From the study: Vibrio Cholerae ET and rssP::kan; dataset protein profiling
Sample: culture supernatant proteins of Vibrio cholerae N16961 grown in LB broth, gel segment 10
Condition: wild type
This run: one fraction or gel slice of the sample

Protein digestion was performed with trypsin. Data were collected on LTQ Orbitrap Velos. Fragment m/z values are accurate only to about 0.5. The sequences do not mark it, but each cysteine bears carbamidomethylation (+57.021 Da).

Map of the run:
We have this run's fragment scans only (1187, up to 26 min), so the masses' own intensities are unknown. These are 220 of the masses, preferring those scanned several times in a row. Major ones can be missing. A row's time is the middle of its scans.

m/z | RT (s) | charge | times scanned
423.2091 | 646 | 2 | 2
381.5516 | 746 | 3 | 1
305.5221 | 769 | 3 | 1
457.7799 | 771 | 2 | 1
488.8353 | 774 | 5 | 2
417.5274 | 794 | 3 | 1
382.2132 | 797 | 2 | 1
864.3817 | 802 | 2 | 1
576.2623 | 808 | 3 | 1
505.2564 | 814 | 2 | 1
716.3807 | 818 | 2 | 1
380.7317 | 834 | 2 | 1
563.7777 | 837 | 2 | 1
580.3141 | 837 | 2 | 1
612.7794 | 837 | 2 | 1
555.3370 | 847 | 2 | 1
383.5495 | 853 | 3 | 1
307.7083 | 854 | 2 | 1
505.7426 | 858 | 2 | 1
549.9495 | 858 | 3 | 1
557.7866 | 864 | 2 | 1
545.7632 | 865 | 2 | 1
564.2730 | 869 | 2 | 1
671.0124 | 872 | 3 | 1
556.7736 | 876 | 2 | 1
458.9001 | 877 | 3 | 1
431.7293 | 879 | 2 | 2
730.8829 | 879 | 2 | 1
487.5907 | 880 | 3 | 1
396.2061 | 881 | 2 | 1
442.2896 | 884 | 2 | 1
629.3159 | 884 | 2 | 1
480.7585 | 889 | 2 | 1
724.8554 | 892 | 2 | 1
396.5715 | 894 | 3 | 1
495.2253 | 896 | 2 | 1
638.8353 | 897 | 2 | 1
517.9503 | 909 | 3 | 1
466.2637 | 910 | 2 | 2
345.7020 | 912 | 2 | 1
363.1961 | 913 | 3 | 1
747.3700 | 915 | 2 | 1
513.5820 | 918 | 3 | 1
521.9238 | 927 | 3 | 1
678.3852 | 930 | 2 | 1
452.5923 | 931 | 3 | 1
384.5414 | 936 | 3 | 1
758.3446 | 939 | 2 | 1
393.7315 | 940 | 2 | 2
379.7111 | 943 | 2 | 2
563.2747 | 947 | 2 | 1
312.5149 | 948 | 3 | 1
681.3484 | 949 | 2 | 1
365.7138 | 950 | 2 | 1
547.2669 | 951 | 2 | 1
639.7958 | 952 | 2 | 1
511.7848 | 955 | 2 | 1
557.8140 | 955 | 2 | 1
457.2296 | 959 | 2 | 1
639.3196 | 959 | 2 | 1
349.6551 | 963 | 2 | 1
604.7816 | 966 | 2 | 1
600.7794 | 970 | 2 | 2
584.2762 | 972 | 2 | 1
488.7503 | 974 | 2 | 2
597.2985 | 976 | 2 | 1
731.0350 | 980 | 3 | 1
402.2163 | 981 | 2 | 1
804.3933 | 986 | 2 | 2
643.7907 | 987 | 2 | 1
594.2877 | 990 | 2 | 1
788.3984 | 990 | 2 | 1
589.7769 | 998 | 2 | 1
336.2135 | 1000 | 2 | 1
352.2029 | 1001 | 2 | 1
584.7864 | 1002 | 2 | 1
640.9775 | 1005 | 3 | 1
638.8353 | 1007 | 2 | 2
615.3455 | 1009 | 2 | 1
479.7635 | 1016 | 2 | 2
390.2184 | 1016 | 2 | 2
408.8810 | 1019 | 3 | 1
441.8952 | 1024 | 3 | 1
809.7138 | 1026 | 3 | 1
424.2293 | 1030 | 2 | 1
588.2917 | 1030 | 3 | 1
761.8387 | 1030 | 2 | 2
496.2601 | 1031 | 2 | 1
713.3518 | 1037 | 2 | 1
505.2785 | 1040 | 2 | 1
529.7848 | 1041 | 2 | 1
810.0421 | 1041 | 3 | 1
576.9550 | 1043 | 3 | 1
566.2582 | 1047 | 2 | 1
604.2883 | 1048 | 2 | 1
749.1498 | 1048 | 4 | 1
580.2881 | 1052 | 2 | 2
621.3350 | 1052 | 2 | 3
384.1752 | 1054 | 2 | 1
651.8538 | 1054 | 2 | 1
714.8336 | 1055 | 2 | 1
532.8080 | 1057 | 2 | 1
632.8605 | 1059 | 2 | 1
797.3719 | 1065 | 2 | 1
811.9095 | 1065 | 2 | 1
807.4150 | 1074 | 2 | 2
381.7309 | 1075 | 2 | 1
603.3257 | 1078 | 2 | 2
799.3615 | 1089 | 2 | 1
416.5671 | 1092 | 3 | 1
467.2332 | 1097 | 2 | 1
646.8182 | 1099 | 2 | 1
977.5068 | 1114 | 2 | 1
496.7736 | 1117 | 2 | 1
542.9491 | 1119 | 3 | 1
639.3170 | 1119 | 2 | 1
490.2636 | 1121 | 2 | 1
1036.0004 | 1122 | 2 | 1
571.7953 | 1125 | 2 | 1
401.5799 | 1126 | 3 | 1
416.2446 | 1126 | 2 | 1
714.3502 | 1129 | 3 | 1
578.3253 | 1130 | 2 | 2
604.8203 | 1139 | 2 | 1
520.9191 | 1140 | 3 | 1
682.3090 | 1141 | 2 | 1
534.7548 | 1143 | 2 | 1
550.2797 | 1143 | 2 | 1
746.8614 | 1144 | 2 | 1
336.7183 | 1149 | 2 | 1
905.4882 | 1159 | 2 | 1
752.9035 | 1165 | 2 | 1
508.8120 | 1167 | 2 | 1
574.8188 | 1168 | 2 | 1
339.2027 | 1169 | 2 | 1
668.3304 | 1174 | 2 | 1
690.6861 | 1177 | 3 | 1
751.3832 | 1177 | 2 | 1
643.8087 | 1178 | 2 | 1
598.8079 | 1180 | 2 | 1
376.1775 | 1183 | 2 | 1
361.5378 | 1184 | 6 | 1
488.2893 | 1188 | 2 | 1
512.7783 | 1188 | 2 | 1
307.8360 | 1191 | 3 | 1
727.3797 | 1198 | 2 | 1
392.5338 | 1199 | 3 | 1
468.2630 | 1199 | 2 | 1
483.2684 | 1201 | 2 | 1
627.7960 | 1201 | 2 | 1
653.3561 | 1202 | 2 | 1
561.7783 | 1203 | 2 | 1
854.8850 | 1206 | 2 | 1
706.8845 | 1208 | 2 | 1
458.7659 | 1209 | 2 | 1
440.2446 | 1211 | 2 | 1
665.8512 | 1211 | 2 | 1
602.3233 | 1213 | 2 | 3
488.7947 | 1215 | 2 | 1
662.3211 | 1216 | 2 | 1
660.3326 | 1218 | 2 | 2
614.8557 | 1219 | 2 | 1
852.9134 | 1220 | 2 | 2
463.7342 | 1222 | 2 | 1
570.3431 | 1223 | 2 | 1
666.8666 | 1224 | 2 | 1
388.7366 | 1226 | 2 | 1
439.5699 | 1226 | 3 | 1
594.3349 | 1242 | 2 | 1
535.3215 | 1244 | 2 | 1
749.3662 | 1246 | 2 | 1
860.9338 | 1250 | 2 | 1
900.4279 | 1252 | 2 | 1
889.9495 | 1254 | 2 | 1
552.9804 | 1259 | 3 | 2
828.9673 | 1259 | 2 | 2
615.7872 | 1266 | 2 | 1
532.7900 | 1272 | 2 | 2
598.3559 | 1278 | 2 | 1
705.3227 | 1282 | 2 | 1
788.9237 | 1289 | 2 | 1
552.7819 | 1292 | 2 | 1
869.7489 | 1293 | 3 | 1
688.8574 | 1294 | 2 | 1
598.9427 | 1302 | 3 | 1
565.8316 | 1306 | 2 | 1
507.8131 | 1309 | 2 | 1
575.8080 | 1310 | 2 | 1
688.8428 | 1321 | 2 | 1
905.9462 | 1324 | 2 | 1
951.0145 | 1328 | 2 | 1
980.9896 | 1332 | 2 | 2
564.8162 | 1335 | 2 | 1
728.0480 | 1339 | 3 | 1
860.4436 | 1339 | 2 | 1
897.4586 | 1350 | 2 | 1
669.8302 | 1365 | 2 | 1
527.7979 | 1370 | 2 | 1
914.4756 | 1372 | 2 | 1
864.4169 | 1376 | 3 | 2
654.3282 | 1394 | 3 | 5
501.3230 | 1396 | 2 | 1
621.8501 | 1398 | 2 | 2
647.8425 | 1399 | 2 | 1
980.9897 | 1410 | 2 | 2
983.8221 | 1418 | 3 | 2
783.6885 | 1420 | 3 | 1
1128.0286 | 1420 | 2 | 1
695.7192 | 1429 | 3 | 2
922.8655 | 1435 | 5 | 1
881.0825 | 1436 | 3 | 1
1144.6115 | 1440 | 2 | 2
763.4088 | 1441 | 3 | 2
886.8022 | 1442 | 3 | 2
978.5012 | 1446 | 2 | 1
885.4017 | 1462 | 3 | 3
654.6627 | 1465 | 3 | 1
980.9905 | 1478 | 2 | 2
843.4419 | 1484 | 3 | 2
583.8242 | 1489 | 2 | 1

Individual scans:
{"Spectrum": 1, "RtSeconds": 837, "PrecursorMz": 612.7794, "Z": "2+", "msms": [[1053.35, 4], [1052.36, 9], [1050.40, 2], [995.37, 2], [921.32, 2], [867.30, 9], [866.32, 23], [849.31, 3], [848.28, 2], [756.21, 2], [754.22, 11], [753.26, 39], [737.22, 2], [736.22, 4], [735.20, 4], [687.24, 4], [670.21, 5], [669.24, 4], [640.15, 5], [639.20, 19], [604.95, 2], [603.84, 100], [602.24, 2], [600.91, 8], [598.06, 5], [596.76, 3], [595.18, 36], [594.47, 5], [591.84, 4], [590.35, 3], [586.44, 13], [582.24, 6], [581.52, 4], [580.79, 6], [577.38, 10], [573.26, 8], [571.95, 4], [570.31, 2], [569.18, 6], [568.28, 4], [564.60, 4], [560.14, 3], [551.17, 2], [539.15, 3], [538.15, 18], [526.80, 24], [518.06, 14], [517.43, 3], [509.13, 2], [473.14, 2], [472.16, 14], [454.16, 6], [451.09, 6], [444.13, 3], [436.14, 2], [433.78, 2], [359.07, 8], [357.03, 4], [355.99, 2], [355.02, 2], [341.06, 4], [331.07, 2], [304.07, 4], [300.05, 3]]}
Candidate: ATGELNTSM[Oxidation]ER
Confidence in the match: confident
Lower-ranked matches: none close
Protein: Flagellin A (flaA, P0C6C3)
Marked peaks: 603.84: precursor-H2O++, 753.26: y_6, 526.80: y_9++, 866.32: y_7, 639.20: y_5, 538.15: y_4, 472.16: b_5, 754.22: y_6 iso1, 577.38: y_10++, 1052.36: y_9, 867.30: y_7 iso1, 359.07: b_4, 454.16: b_5-H2O, 569.18: b_6-NH3, 451.09: y_3, 670.21: b_7-NH3, 640.15: y_5 iso1, 669.24: b_7-H2O, 304.07: y_2, 736.22: y_6-NH3, 735.20: y_6-H2O, 1053.35: y_9 iso1, 341.06: b_4-H2O, 687.24: b_7, 539.15: y_4 iso1, 849.31: y_7-NH3, 444.13: a_5, 570.31: b_6-NH3 iso1, 473.14: b_5 iso1, 756.21: b_8-H2O, 921.32: b_9, 1050.40: b_10, 737.22: y_6-NH3 iso1, 848.28: y_7-H2O

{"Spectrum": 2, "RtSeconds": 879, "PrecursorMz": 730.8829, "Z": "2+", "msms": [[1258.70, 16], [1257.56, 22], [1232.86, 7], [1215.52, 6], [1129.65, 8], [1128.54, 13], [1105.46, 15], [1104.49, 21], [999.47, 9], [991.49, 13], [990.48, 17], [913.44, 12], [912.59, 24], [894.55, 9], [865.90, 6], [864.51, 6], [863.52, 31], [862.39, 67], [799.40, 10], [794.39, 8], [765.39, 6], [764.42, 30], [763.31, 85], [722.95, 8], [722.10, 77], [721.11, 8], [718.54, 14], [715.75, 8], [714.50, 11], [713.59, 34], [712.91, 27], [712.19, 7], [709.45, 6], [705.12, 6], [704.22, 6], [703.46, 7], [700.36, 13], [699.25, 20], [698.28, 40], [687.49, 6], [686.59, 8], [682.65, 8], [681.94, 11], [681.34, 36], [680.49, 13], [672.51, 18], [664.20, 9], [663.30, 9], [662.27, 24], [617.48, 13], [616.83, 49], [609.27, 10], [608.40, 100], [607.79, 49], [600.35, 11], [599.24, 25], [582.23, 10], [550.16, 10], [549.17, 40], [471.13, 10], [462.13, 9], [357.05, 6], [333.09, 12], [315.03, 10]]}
Candidate: VEQNKVTLSEEGK
Confidence in the match: confident
Lower-ranked matches: none close
Protein: Uncharacterized protein (ERS013201_00457, A0A655V699)
Marked peaks: 763.31: y_7, 722.10: precursor-H2O++, 862.39: y_8, 616.83: y_11++, 607.79: y_11-H2O++, 698.28: b_6, 549.17: y_5, 681.34: y_12++ or b_6-NH3, 863.52: y_8 iso1, 764.42: y_7 iso1, 599.24: b_5, 662.27: y_6, 912.59: b_8, 1257.56: b_11, 1104.49: y_10, 699.25: b_6 iso1, 990.48: y_9, 1258.70: b_11 iso1, 1105.46: y_10 iso1, 991.49: y_9 iso1, 1128.54: b_10, 333.09: y_3, 913.44: b_8 iso1, 600.35: b_5 iso1, 582.23: b_5-NH3, 471.13: b_4, 799.40: b_7, 550.16: y_5 iso1, 462.13: y_4, 663.30: y_6 iso1, 999.47: b_9, 1129.65: b_10 iso1, 357.05: b_3, 1215.52: y_11-NH3

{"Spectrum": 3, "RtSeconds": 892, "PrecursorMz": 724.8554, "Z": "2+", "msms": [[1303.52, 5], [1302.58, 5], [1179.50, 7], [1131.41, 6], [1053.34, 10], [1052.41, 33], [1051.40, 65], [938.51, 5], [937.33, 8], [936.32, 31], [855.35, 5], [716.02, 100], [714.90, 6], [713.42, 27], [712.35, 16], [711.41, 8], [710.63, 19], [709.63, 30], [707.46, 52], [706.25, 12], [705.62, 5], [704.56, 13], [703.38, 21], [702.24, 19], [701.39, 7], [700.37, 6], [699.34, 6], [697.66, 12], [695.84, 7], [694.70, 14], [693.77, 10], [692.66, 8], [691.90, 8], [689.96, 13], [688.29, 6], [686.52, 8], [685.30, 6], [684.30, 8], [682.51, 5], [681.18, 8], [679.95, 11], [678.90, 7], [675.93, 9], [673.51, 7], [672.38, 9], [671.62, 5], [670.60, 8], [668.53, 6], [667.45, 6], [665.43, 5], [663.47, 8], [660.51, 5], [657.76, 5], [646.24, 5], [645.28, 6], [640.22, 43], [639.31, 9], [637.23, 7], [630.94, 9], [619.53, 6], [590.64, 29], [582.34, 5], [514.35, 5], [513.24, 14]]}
Candidate: AVVKDGELCSAGDK
Confidence in the match: confident
Lower-ranked matches: none close
Protein: Spindolin (F0M16_10120, A0A5Q6PJ66)
Marked peaks: 716.02: precursor-H2O++, 1051.40: y_10, 640.22: y_12++, 1052.41: y_10 iso1, 936.32: y_9, 513.24: b_5, 630.94: y_12-H2O++, 937.33: y_9 iso1, 1179.50: y_11, 637.23: y_6, 699.34: b_7, 1302.58: b_13, 514.35: b_5 iso1, 1303.52: b_13 iso1

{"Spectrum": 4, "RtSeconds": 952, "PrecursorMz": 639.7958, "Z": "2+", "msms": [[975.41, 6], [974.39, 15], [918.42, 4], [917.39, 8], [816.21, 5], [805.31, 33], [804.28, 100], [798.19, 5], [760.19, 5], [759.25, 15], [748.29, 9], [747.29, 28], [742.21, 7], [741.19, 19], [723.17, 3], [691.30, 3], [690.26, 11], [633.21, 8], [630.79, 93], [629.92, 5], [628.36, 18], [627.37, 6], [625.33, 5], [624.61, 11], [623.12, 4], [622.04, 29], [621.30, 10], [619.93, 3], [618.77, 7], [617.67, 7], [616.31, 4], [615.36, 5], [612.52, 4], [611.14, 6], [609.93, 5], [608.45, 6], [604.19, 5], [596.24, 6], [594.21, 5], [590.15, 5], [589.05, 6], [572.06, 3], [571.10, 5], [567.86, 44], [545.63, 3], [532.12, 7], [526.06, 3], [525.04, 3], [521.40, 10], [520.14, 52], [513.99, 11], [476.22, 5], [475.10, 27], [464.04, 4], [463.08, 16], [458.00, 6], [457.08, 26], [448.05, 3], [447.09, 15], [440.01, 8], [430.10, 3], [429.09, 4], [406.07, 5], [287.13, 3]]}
Candidate: GSCGIGGGIGGGSSR
Confidence in the match: confident
Lower-ranked matches: none close
Protein: Keratin, type I cytoskeletal 14 (KRT14, P02533, Homo sapiens) (or a close relative), a common contaminant
Marked peaks: 804.28: y_10, 630.79: precursor-H2O++, 520.14: y_6, 567.86: y_13++, 805.31: y_10 iso1, 747.29: y_9, 475.10: b_5, 457.08: b_5-H2O, 741.19: b_9-H2O, 463.08: y_5, 759.25: b_9, 447.09: a_5, 974.39: y_12, 690.26: y_8, 513.99: b_6-H2O, 748.29: y_9 iso1, 917.39: y_11, 633.21: y_7, 742.21: b_9-H2O iso1, 532.12: b_6, 589.05: b_7, 458.00: b_5-H2O iso1, 975.41: y_12 iso1, 406.07: y_4, 816.21: b_10, 571.10: b_7-H2O, 760.19: b_9 iso1, 798.19: b_10-H2O, 476.22: b_5 iso1, 918.42: y_11 iso1, 464.04: y_5 iso1, 691.30: y_8 iso1

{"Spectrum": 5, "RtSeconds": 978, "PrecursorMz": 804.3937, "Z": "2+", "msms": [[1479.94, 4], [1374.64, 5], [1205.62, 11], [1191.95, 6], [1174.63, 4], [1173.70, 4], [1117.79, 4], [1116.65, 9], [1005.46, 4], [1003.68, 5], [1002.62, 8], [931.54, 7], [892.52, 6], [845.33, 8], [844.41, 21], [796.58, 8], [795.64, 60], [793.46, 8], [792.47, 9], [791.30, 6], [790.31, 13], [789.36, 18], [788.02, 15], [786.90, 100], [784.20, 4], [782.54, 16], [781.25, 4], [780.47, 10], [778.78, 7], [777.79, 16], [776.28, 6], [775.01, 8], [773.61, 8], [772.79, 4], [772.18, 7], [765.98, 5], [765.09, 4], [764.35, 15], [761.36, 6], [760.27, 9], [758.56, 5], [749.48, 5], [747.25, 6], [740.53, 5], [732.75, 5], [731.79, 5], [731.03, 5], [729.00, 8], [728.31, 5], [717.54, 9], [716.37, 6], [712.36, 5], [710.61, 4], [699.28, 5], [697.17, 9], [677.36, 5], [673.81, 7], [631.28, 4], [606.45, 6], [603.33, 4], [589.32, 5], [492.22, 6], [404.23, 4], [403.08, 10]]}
Candidate: MRDLSLQSANGSNSK
Confidence in the match: confident
Lower-ranked matches: none close
Protein: Flagellin D (flaD, P0C6C6) (or a close relative)
Marked peaks: 795.64: precursor-H2O++, 844.41: b_7, 764.35: y_8, 1205.62: y_12, 403.08: b_3, 1116.65: b_10, 1002.62: b_9, 845.33: b_7 iso1, 931.54: b_8, 492.22: y_5, 747.25: y_8-NH3, 716.37: b_6, 892.52: y_9, 606.45: y_6, 1374.64: b_13, 677.36: y_7, 699.28: b_6-NH3, 589.32: y_6-NH3, 1003.68: b_9 iso1, 603.33: b_5, 1117.79: b_10 iso1, 1005.46: y_10, 1173.70: b_11

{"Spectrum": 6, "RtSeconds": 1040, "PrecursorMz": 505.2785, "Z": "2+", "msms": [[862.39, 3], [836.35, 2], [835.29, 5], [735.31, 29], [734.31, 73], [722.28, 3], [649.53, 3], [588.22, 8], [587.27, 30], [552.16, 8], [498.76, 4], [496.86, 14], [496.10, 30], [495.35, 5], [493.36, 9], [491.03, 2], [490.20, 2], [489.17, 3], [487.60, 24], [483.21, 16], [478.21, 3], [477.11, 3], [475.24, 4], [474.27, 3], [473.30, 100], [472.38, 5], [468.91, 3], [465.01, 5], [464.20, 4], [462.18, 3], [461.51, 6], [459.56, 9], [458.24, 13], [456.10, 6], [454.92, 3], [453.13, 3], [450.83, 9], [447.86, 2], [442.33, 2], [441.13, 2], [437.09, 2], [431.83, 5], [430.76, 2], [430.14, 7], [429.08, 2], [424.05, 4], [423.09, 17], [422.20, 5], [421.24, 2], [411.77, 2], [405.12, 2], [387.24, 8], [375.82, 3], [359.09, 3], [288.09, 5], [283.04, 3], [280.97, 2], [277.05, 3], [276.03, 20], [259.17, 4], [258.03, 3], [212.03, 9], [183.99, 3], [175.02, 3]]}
Candidate: M[Oxidation]KFEAVLR
Confidence in the match: confident
Lower-ranked matches: none close
Protein: Large ribosomal subunit protein bL25 (rplY, Q9KRK0)
Marked peaks: 734.31: y_6, 496.10: precursor-H2O++, 587.27: y_5, 735.31: y_6 iso1, 276.03: b_2, 423.09: b_3, 458.24: y_4, 552.16: b_4, 588.22: y_5 iso1, 387.24: y_3, 288.09: y_2, 835.29: b_7, 424.05: b_3 iso1, 258.03: b_2-H2O, 175.02: y_1, 722.28: b_6, 862.39: y_7, 405.12: b_3-H2O, 836.35: b_7 iso1

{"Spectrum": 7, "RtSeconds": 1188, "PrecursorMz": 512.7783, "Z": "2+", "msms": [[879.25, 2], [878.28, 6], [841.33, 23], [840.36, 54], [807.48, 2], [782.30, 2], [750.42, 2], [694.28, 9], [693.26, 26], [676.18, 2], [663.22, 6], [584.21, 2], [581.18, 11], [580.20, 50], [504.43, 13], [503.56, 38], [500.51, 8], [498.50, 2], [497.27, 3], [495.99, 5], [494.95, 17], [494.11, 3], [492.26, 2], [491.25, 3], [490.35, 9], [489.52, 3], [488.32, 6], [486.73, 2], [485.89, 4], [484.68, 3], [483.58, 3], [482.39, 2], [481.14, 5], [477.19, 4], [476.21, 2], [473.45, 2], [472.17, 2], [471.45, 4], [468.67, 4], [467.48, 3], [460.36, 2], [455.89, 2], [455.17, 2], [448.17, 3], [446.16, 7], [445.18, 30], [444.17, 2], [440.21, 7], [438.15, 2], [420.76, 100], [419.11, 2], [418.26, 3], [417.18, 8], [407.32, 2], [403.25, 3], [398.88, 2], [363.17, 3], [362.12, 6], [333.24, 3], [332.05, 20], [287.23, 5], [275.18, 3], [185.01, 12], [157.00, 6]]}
Candidate: ALFLAM[Oxidation]SGAK
Confidence in the match: confident
Lower-ranked matches: none close
Protein: Flagellar basal-body rod protein FlgF (BC353_00870, A0A395U445)
Marked peaks: 420.76: y_8++, 840.36: y_8, 580.20: y_6, 503.56: precursor-H2O++, 445.18: b_4, 693.26: y_7, 841.33: y_8 iso1, 332.05: b_3, 185.01: b_2, 581.18: y_6 iso1, 694.28: y_7 iso1, 417.18: a_4, 446.16: b_4 iso1, 157.00: a_2, 663.22: b_6, 878.28: b_9, 362.12: y_4, 477.19: y_9++, 275.18: y_3, 879.25: b_9 iso1, 750.42: b_7

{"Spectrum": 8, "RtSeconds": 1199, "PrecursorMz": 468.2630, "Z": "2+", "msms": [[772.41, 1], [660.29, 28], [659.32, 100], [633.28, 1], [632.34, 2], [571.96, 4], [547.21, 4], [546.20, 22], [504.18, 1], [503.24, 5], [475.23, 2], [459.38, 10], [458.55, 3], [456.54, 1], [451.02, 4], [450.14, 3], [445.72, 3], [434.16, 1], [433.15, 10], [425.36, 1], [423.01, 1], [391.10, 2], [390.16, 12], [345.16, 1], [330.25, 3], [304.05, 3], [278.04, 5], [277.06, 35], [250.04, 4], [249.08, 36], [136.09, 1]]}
Candidate: YILIEER
Confidence in the match: confident
Lower-ranked matches: none close
Protein: Flagella assembly protein FlgT (BC353_00930, A0A0F2TTM6)
Marked peaks: 659.32: y_5, 249.08: a_2, 277.06: b_2, 660.29: y_5 iso1, 546.20: y_4, 390.16: b_3, 433.15: y_3, 459.38: precursor-H2O++, 503.24: b_4, 547.21: y_4 iso1, 330.25: y_5++, 304.05: y_2, 632.34: b_5, 391.10: b_3 iso1, 434.16: y_3 iso1, 504.18: b_4 iso1

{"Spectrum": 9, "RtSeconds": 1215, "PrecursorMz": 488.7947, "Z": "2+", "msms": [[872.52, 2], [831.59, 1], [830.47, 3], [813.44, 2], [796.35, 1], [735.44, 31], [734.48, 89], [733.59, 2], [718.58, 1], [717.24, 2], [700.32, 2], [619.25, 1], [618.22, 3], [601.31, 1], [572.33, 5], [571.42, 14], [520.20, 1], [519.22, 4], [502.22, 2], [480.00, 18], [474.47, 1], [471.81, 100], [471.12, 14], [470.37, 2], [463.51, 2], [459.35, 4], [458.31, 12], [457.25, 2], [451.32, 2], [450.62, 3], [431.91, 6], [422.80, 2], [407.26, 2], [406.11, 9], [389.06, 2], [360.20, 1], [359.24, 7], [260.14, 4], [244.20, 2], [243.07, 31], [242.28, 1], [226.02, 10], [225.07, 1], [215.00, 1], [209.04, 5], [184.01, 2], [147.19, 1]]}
Candidate: NQYIVVLK
Confidence in the match: confident
Lower-ranked matches: none close
Protein: S8 family peptidase (D6U24_16445, A0A0H4JPK8)
Marked peaks: 734.48: y_6, 243.07: b_2, 735.44: y_6 iso1, 480.00: precursor-H2O++, 571.42: y_5, 458.31: y_4, 226.02: b_2-NH3, 406.11: b_3, 359.24: y_3, 431.91: y_7++, 572.33: y_5 iso1, 260.14: y_2, 459.35: y_4 iso1, 519.22: b_4, 618.22: b_5, 830.47: b_7, 389.06: b_3-NH3, 717.24: b_6, 700.32: b_6-NH3, 407.26: b_3 iso1, 831.59: b_7 iso1, 360.20: y_3 iso1, 520.20: b_4 iso1, 619.25: b_5 iso1

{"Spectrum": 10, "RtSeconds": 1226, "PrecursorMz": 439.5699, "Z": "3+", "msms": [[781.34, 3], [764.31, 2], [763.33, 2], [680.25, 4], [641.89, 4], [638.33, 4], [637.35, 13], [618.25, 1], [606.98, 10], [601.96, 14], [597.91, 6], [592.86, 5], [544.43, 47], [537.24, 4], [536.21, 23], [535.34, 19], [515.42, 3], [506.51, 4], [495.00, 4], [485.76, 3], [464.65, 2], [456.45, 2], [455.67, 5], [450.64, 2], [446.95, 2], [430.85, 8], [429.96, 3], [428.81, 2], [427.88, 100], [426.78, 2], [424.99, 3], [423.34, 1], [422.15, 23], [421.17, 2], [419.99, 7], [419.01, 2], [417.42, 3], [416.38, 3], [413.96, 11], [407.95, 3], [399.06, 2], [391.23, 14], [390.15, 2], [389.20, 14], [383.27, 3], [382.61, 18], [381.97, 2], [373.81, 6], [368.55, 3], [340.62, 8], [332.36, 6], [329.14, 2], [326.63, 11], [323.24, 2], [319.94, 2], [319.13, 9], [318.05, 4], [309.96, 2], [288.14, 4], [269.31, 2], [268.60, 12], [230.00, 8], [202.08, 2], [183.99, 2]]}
Candidate: NDVHTLTFTLR
Confidence in the match: confident
Lower-ranked matches: none close
Protein: META domain-containing protein (FXE67_18690, A0A5C9ST03)
Marked peaks: 544.43: y_9++, 536.21: y_4, 535.34: y_9-H2O++, 382.61: b_7-NH3++ or b_7-H2O++, 601.96: y_10++, 389.20: y_3, 391.23: b_7++, 637.35: y_5, 268.60: y_4++, 319.13: y_5++, 340.62: b_6++, 230.00: b_2, 537.24: y_4 iso1, 288.14: y_2, 680.25: b_6, 638.33: y_5 iso1, 781.34: b_7, 515.42: b_9++, 390.15: y_3 iso1

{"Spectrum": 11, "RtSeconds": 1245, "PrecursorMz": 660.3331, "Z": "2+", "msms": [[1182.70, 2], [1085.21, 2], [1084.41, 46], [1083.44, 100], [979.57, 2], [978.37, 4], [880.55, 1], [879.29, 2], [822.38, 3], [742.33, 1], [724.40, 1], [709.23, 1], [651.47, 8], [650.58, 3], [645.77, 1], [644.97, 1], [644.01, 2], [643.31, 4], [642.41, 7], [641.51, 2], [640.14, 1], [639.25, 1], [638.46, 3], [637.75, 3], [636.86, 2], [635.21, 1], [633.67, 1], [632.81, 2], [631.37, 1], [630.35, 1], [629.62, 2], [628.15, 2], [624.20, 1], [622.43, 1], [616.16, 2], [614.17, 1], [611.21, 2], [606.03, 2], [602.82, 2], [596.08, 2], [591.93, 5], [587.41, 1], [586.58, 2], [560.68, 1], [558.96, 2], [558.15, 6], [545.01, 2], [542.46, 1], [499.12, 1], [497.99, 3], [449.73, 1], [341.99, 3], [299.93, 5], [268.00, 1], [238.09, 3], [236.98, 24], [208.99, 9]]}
Candidate: HVPMMLIGVHGE
Confidence in the match: confident
Lower-ranked matches: none close
Protein: Lipo-like protein (BC353_15970, A0A085R6Z2)
Marked peaks: 1083.44: y_10, 1084.41: y_10 iso1, 236.98: b_2, 208.99: a_2, 651.47: precursor-H2O++, 558.15: b_10++, 591.93: y_11++, 978.37: b_9, 497.99: y_5, 822.38: b_7, 341.99: y_3, 979.57: b_9 iso1, 499.12: y_5 iso1

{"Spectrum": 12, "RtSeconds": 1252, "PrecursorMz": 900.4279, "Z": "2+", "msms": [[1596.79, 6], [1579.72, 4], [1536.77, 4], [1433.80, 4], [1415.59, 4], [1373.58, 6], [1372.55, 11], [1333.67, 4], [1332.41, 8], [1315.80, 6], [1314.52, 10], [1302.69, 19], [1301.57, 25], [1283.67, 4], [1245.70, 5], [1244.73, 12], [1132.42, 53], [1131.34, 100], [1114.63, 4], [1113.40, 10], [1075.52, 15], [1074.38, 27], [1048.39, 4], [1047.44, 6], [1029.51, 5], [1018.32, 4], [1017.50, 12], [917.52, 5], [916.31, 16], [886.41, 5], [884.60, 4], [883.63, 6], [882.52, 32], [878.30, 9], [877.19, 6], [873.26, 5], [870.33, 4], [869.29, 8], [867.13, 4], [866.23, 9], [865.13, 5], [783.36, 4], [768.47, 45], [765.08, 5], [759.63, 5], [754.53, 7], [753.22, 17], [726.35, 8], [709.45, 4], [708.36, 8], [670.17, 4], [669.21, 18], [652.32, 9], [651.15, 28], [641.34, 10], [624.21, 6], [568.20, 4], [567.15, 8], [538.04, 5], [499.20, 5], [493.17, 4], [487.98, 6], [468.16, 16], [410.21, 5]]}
Candidate: YTYAGIGGTYGEVTYGK
Confidence in the match: confident
Lower-ranked matches: none close
Protein: Outer membrane protein U (ompU, P0C6Q6)
Marked peaks: 1131.34: y_11, 1132.42: y_11 iso1, 768.47: y_15++, 651.15: b_6-H2O or y_13++, 1074.38: y_10, 1301.57: y_13, 1302.69: y_13 iso1, 669.21: b_6, 753.22: y_7, 468.16: y_4, 916.31: y_8, 1075.52: y_10 iso1, 1017.50: y_9, 1372.55: y_14, 641.34: a_6, 1314.52: b_13-H2O, 1113.40: y_11-H2O, 866.23: b_9-H2O, 567.15: y_5, 708.36: b_7-H2O, 726.35: b_7, 1332.41: b_13, 1373.58: y_14 iso1, 1047.44: b_10, 410.21: b_3-H2O, 538.04: b_5-H2O, 499.20: b_4, 670.17: b_6 iso1, 1415.59: b_14-H2O, 1018.32: y_9 iso1, 1048.39: b_10 iso1, 709.45: b_7-H2O iso1, 783.36: b_8, 568.20: y_5 iso1, 867.13: b_9-H2O iso1

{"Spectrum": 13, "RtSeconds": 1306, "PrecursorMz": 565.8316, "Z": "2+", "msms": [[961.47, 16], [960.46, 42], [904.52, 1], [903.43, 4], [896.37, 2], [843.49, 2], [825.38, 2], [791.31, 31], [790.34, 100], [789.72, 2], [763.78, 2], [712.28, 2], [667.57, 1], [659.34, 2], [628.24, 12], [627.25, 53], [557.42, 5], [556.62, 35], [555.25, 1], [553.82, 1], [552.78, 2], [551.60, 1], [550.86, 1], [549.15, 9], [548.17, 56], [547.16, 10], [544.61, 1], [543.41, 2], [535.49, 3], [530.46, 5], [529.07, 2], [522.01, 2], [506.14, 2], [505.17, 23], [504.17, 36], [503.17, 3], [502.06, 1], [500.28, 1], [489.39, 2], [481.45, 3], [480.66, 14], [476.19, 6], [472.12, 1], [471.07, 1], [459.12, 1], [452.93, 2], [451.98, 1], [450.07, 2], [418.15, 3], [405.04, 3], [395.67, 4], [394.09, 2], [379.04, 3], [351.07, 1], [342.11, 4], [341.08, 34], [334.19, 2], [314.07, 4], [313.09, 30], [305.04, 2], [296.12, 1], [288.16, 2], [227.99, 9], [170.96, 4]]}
Candidate: AVGIYPEILR
Confidence in the match: confident
Lower-ranked matches: none close
Protein: Amino acid ABC transporter substrate-binding protein (FXF03_09530, A0ABD7SNR3)
Marked peaks: 790.34: y_6, 627.25: y_5, 960.46: y_8, 504.17: b_5, 556.62: precursor-H2O++, 341.08: b_4, 791.31: y_6 iso1, 313.09: a_4, 961.47: y_8 iso1, 480.66: y_8++, 628.24: y_5 iso1, 227.99: b_3, 476.19: a_5, 395.67: y_6++, 903.43: y_7, 170.96: b_2, 305.04: y_5-H2O++, 712.28: b_7-H2O, 904.52: y_7 iso1

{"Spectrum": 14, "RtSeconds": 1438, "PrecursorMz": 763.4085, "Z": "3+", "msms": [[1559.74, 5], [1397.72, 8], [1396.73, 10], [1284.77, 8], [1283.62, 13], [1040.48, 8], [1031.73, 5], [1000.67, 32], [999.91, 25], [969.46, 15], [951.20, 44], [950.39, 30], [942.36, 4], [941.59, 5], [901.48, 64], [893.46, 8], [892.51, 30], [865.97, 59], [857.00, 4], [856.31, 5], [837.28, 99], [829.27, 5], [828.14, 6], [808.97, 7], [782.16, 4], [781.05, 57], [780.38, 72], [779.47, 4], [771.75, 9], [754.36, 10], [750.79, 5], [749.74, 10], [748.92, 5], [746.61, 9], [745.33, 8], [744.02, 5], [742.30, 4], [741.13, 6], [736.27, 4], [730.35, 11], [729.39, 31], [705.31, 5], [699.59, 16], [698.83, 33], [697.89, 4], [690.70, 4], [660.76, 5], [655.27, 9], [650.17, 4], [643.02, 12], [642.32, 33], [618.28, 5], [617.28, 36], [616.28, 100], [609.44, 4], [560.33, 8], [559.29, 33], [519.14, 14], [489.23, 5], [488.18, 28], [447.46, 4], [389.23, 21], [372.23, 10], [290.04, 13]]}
Candidate: ILVEEASNIANELYLGAVVDR
Confidence in the match: confident
Lower-ranked matches: none close
Protein: Succinate--CoA ligase [ADP-forming] subunit beta (sucC, Q9KQB5)
Marked peaks: 616.28: y_6, 837.28: b_15++, 780.38: b_14++, 617.28: y_6 iso1, 698.83: b_13++, 642.32: b_12++, 559.29: y_5, 729.39: y_7, 892.51: y_8, 950.39: b_18++, 488.18: y_4, 999.91: b_19++, 389.23: y_3, 969.46: b_9, 290.04: y_2, 1283.62: b_12, 730.35: y_7 iso1, 1396.73: b_13, 655.27: b_6, 1397.72: b_13 iso1, 893.46: y_8 iso1, 1040.48: b_10, 560.33: y_5 iso1, 1284.77: b_12 iso1, 828.14: b_15-H2O++, 1031.73: y_19++, 1559.74: b_14, 489.23: y_4 iso1

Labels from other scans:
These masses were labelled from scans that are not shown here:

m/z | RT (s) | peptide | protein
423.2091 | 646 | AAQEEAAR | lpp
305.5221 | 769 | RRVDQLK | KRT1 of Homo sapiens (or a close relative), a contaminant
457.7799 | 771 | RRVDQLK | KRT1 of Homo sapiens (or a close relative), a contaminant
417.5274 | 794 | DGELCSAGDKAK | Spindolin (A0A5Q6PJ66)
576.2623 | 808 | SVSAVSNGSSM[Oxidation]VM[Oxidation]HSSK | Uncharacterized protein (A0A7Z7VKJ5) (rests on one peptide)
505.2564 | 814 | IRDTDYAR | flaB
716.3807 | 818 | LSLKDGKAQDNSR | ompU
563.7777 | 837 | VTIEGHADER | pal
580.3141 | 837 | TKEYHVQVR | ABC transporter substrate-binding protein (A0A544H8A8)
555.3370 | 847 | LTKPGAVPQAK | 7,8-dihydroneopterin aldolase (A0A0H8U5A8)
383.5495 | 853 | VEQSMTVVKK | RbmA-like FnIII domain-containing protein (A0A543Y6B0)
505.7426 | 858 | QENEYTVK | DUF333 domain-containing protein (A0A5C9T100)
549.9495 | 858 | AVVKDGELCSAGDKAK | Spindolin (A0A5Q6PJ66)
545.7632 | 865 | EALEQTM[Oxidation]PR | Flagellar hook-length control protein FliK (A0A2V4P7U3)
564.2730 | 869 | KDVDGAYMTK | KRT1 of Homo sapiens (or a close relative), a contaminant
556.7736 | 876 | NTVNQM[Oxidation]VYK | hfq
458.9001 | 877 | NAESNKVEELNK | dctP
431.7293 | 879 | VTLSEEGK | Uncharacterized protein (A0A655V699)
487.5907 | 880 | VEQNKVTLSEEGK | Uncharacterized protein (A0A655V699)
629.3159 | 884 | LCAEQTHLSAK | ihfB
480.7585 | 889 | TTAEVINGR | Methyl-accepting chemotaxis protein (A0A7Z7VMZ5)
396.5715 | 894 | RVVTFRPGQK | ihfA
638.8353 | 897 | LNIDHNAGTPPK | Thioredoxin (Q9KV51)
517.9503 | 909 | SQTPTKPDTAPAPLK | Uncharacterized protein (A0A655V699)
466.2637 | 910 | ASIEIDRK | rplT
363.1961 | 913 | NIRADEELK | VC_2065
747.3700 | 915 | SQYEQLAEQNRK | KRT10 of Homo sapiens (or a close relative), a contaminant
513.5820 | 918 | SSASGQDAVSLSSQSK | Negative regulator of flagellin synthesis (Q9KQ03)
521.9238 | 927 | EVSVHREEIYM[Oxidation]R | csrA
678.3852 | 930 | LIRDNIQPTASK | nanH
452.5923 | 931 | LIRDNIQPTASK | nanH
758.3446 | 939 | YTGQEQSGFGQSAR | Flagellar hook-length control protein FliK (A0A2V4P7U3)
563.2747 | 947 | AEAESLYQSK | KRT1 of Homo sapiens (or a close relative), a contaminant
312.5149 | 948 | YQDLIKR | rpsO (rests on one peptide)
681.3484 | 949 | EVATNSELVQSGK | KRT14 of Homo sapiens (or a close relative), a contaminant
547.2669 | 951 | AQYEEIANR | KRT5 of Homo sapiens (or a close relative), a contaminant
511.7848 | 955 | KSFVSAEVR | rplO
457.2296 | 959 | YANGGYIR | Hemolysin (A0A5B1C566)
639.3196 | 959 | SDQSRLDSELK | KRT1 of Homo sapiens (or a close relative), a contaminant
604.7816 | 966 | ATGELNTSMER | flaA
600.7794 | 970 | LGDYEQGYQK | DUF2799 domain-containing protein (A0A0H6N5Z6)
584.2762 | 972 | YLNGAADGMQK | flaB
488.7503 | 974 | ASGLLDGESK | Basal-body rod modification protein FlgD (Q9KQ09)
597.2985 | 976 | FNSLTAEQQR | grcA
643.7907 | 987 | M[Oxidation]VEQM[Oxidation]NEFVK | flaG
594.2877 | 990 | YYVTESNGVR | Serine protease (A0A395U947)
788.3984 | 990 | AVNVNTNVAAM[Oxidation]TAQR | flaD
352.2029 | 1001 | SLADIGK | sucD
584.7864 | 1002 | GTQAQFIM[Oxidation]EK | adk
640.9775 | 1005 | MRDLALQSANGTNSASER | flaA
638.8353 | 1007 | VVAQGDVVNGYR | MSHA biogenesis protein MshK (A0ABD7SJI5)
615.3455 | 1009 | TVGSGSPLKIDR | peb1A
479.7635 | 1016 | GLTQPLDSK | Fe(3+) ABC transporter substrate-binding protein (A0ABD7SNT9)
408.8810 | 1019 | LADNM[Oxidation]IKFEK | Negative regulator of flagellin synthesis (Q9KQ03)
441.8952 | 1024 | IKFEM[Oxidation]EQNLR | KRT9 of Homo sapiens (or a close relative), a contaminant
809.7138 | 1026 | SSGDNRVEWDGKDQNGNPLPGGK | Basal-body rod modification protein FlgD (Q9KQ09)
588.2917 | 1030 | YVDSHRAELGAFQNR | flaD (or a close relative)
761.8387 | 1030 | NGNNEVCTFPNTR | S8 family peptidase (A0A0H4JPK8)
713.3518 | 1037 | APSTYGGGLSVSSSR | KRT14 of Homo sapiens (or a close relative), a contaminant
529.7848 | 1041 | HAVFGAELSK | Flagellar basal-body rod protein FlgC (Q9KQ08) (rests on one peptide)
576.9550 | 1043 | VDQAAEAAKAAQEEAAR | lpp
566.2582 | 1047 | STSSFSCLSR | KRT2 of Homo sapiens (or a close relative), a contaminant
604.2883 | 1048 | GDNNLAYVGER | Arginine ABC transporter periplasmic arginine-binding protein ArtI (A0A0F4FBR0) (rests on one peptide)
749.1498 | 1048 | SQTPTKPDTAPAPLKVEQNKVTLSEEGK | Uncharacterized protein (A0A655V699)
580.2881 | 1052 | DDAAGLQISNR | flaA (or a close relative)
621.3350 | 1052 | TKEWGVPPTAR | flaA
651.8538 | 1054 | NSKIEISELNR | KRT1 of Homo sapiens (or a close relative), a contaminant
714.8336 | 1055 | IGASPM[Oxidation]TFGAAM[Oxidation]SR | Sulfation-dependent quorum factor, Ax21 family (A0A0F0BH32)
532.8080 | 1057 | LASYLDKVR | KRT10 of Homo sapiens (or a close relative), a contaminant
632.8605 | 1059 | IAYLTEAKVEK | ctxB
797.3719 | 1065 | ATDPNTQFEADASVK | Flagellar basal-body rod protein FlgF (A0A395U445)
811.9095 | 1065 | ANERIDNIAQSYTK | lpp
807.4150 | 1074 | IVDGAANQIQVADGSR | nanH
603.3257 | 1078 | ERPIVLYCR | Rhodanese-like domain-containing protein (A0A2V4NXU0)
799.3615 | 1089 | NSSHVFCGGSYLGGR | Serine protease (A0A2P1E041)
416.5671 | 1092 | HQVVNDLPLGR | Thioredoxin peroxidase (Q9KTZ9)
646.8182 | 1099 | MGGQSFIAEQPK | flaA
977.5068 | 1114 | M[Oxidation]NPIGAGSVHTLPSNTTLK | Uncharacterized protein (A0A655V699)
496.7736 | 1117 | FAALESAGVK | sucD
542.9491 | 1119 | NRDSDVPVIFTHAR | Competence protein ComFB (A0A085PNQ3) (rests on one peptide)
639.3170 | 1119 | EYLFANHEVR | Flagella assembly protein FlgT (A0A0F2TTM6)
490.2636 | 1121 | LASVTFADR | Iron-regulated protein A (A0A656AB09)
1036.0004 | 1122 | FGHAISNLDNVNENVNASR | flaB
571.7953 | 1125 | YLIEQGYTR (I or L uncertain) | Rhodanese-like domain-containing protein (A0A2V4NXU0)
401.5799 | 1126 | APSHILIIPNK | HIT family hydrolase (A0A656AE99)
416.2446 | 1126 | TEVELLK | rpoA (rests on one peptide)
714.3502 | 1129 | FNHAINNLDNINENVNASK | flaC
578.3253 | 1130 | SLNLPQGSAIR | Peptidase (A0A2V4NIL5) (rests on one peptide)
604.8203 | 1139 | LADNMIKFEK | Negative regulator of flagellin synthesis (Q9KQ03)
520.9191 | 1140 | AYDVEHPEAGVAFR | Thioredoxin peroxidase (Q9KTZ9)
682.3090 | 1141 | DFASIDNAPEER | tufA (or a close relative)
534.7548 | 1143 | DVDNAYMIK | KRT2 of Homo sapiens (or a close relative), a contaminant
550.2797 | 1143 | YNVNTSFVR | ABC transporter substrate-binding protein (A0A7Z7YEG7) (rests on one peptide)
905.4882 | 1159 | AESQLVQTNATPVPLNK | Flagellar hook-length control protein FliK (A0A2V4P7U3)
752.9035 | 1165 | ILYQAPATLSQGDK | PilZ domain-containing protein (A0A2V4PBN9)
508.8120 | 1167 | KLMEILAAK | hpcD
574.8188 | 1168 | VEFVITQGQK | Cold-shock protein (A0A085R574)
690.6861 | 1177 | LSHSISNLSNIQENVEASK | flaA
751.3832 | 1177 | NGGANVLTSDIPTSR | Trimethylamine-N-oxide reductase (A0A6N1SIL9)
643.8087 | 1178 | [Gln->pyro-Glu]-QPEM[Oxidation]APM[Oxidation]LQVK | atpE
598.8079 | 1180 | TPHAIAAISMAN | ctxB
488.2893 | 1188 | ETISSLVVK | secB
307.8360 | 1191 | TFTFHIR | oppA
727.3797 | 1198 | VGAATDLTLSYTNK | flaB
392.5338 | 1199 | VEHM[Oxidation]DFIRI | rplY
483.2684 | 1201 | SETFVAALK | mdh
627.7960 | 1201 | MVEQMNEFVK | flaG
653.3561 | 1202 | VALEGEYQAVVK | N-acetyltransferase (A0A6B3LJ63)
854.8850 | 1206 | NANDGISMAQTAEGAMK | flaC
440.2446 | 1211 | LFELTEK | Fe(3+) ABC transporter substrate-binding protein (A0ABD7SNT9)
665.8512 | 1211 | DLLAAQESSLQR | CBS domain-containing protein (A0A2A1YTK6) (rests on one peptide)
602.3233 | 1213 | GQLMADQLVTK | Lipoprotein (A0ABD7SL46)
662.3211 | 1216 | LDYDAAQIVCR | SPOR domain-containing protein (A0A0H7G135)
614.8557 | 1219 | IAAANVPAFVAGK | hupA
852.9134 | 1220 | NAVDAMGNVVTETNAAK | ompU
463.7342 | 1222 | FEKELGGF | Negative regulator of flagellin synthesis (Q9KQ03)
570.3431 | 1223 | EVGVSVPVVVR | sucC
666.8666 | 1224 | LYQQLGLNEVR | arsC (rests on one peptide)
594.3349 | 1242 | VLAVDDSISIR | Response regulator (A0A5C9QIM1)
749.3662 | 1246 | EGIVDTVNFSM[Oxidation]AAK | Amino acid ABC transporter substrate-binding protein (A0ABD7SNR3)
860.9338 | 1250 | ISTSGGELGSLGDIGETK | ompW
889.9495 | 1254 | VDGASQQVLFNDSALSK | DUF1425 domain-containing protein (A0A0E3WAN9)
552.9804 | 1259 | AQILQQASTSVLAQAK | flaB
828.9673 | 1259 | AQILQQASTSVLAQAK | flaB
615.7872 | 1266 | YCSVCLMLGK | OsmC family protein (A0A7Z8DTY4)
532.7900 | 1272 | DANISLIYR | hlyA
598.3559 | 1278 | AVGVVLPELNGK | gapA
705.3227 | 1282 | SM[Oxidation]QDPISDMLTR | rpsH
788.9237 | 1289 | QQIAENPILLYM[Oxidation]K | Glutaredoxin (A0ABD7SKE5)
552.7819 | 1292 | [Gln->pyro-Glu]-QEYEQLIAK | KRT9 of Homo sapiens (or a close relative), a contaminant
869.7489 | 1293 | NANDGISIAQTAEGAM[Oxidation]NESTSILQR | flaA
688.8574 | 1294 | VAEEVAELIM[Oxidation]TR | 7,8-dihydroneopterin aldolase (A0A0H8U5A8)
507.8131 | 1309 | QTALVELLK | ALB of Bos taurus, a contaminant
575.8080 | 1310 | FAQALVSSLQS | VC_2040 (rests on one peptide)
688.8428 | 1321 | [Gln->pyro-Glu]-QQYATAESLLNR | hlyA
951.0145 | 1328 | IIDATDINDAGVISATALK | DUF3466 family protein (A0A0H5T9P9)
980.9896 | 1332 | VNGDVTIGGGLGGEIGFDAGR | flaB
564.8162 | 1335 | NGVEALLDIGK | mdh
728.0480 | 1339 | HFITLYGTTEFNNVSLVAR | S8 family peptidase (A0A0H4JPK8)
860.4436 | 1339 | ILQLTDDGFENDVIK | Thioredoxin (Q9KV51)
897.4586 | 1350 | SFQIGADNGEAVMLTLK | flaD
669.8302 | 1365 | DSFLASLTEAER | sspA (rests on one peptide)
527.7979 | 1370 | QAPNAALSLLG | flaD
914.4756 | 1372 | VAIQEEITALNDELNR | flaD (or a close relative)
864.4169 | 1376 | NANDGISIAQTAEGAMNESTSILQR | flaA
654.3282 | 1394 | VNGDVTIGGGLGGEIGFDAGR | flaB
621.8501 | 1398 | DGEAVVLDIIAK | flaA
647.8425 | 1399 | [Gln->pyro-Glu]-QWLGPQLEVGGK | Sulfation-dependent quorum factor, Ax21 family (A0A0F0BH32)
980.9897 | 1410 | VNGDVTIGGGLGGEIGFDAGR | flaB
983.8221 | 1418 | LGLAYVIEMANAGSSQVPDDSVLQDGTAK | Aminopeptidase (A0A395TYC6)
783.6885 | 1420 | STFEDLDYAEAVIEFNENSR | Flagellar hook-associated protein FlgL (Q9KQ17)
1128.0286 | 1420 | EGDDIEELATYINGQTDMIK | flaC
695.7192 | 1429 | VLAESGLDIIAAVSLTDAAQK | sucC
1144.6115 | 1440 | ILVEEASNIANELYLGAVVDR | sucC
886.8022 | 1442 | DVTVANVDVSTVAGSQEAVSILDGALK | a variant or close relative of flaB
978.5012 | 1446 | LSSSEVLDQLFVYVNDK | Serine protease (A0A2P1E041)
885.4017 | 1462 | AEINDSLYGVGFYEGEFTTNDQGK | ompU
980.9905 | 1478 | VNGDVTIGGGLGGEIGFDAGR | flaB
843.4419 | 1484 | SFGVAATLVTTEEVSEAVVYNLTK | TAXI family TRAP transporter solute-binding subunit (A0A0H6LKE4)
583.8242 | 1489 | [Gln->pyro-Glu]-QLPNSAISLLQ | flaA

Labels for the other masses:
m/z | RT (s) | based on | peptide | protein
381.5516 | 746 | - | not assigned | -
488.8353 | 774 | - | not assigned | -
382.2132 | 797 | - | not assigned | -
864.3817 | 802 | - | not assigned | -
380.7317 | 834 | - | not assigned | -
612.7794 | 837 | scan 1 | ATGELNTSM[Oxidation]ER | flaA
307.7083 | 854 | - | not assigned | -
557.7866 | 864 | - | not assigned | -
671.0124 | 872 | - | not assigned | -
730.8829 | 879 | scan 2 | VEQNKVTLSEEGK | Uncharacterized protein (A0A655V699)
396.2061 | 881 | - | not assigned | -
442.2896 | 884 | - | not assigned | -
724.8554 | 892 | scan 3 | AVVKDGELCSAGDK | Spindolin (A0A5Q6PJ66)
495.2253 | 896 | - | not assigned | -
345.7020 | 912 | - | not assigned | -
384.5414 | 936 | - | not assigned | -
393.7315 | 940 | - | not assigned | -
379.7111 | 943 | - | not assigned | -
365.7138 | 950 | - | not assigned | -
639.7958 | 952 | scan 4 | GSCGIGGGIGGGSSR | KRT14 of Homo sapiens (or a close relative), a contaminant
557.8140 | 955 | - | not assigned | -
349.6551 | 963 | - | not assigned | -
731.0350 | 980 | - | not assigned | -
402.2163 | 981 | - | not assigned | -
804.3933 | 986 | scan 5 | MRDLSLQSANGSNSK | flaD (or a close relative)
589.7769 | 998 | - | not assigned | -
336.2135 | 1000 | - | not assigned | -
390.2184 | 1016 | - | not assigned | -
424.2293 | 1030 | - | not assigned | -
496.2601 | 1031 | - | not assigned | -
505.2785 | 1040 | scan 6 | M[Oxidation]KFEAVLR | rplY
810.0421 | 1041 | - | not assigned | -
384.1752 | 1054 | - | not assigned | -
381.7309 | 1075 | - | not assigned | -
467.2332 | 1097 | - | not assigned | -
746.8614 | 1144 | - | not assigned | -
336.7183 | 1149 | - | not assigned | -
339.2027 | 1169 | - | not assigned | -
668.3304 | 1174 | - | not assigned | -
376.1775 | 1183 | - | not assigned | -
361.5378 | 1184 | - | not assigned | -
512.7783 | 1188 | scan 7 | ALFLAM[Oxidation]SGAK | Flagellar basal-body rod protein FlgF (A0A395U445)
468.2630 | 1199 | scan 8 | YILIEER | Flagella assembly protein FlgT (A0A0F2TTM6)
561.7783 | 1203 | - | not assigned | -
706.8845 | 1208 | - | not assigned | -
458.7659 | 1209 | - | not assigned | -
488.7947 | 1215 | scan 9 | NQYIVVLK | S8 family peptidase (A0A0H4JPK8)
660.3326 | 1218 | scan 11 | HVPMMLIGVHGE | Lipo-like protein (A0A085R6Z2)
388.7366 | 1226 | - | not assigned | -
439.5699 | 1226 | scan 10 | NDVHTLTFTLR | META domain-containing protein (A0A5C9ST03)
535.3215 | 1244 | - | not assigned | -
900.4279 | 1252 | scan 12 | YTYAGIGGTYGEVTYGK | ompU
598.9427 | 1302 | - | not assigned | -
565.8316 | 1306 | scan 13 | AVGIYPEILR | Amino acid ABC transporter substrate-binding protein (A0ABD7SNR3)
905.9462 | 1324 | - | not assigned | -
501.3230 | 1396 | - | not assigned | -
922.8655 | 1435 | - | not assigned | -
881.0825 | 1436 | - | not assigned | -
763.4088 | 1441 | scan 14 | ILVEEASNIANELYLGAVVDR | sucC
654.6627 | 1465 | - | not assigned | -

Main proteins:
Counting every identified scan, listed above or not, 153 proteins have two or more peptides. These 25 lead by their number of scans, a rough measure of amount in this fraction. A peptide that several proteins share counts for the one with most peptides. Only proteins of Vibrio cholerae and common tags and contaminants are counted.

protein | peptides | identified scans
Flagellin A (flaA, P0C6C3) | 21 | 38
Flagellin B (flaB, P0C6C4) | 17 | 37
Flagellin D (flaD, P0C6C6) | 18 | 33
Keratin, type II cytoskeletal 1 (KRT1, P04264, Homo sapiens), a common contaminant | 23 | 30
Keratin, type I cytoskeletal 10 (KRT10, P13645, Homo sapiens), a common contaminant | 19 | 28
Flagellin C (flaC, P0C6C5) | 15 | 28
Outer membrane protein U (ompU, P0C6Q6) | 17 | 26
Keratin, type II cytoskeletal 2 epidermal (KRT2, P35908, Homo sapiens), a common contaminant | 18 | 23
Trypsin (P00761, Sus scrofa), a common contaminant | 6 | 20
Keratin, type I cytoskeletal 9 (KRT9, P35527, Homo sapiens), a common contaminant | 12 | 19
Negative regulator of flagellin synthesis (VC_2204, Q9KQ03) | 9 | 18
Hemolysin (hlyA, P09545) | 13 | 15
Uncharacterized protein (ERS013201_00457, A0A655V699) | 8 | 15
Flagellar hook protein FlgE (flgE, A0A5C9Q2I9) | 12 | 14
Basal-body rod modification protein FlgD (VC_2198, Q9KQ09) | 11 | 14
Flagellar hook-length control protein FliK (D6U24_00260, A0A2V4P7U3) | 9 | 13
Keratin, type II cytoskeletal 5 (KRT5, P13647, Homo sapiens), a common contaminant | 12 | 12
Spindolin (F0M16_10120, A0A5Q6PJ66) | 8 | 12
Keratin, type I cytoskeletal 14 (KRT14, P02533, Homo sapiens), a common contaminant | 10 | 10
Flagellar hook-associated protein 1 (VC_2191, Q9KQ16) | 10 | 10
Sialidase (nanH, P0C6E9) | 6 | 10
C4-dicarboxylate-binding periplasmic protein DctP (dctP, Q9KQR9) | 7 | 9
Major outer membrane lipoprotein Lpp (lpp, Q9KNA6) | 6 | 9
Lipo-like protein (BC353_15970, A0A085R6Z2) | 5 | 9
Succinate--CoA ligase [ADP-forming] subunit beta (sucC, Q9KQB5) | 4 | 9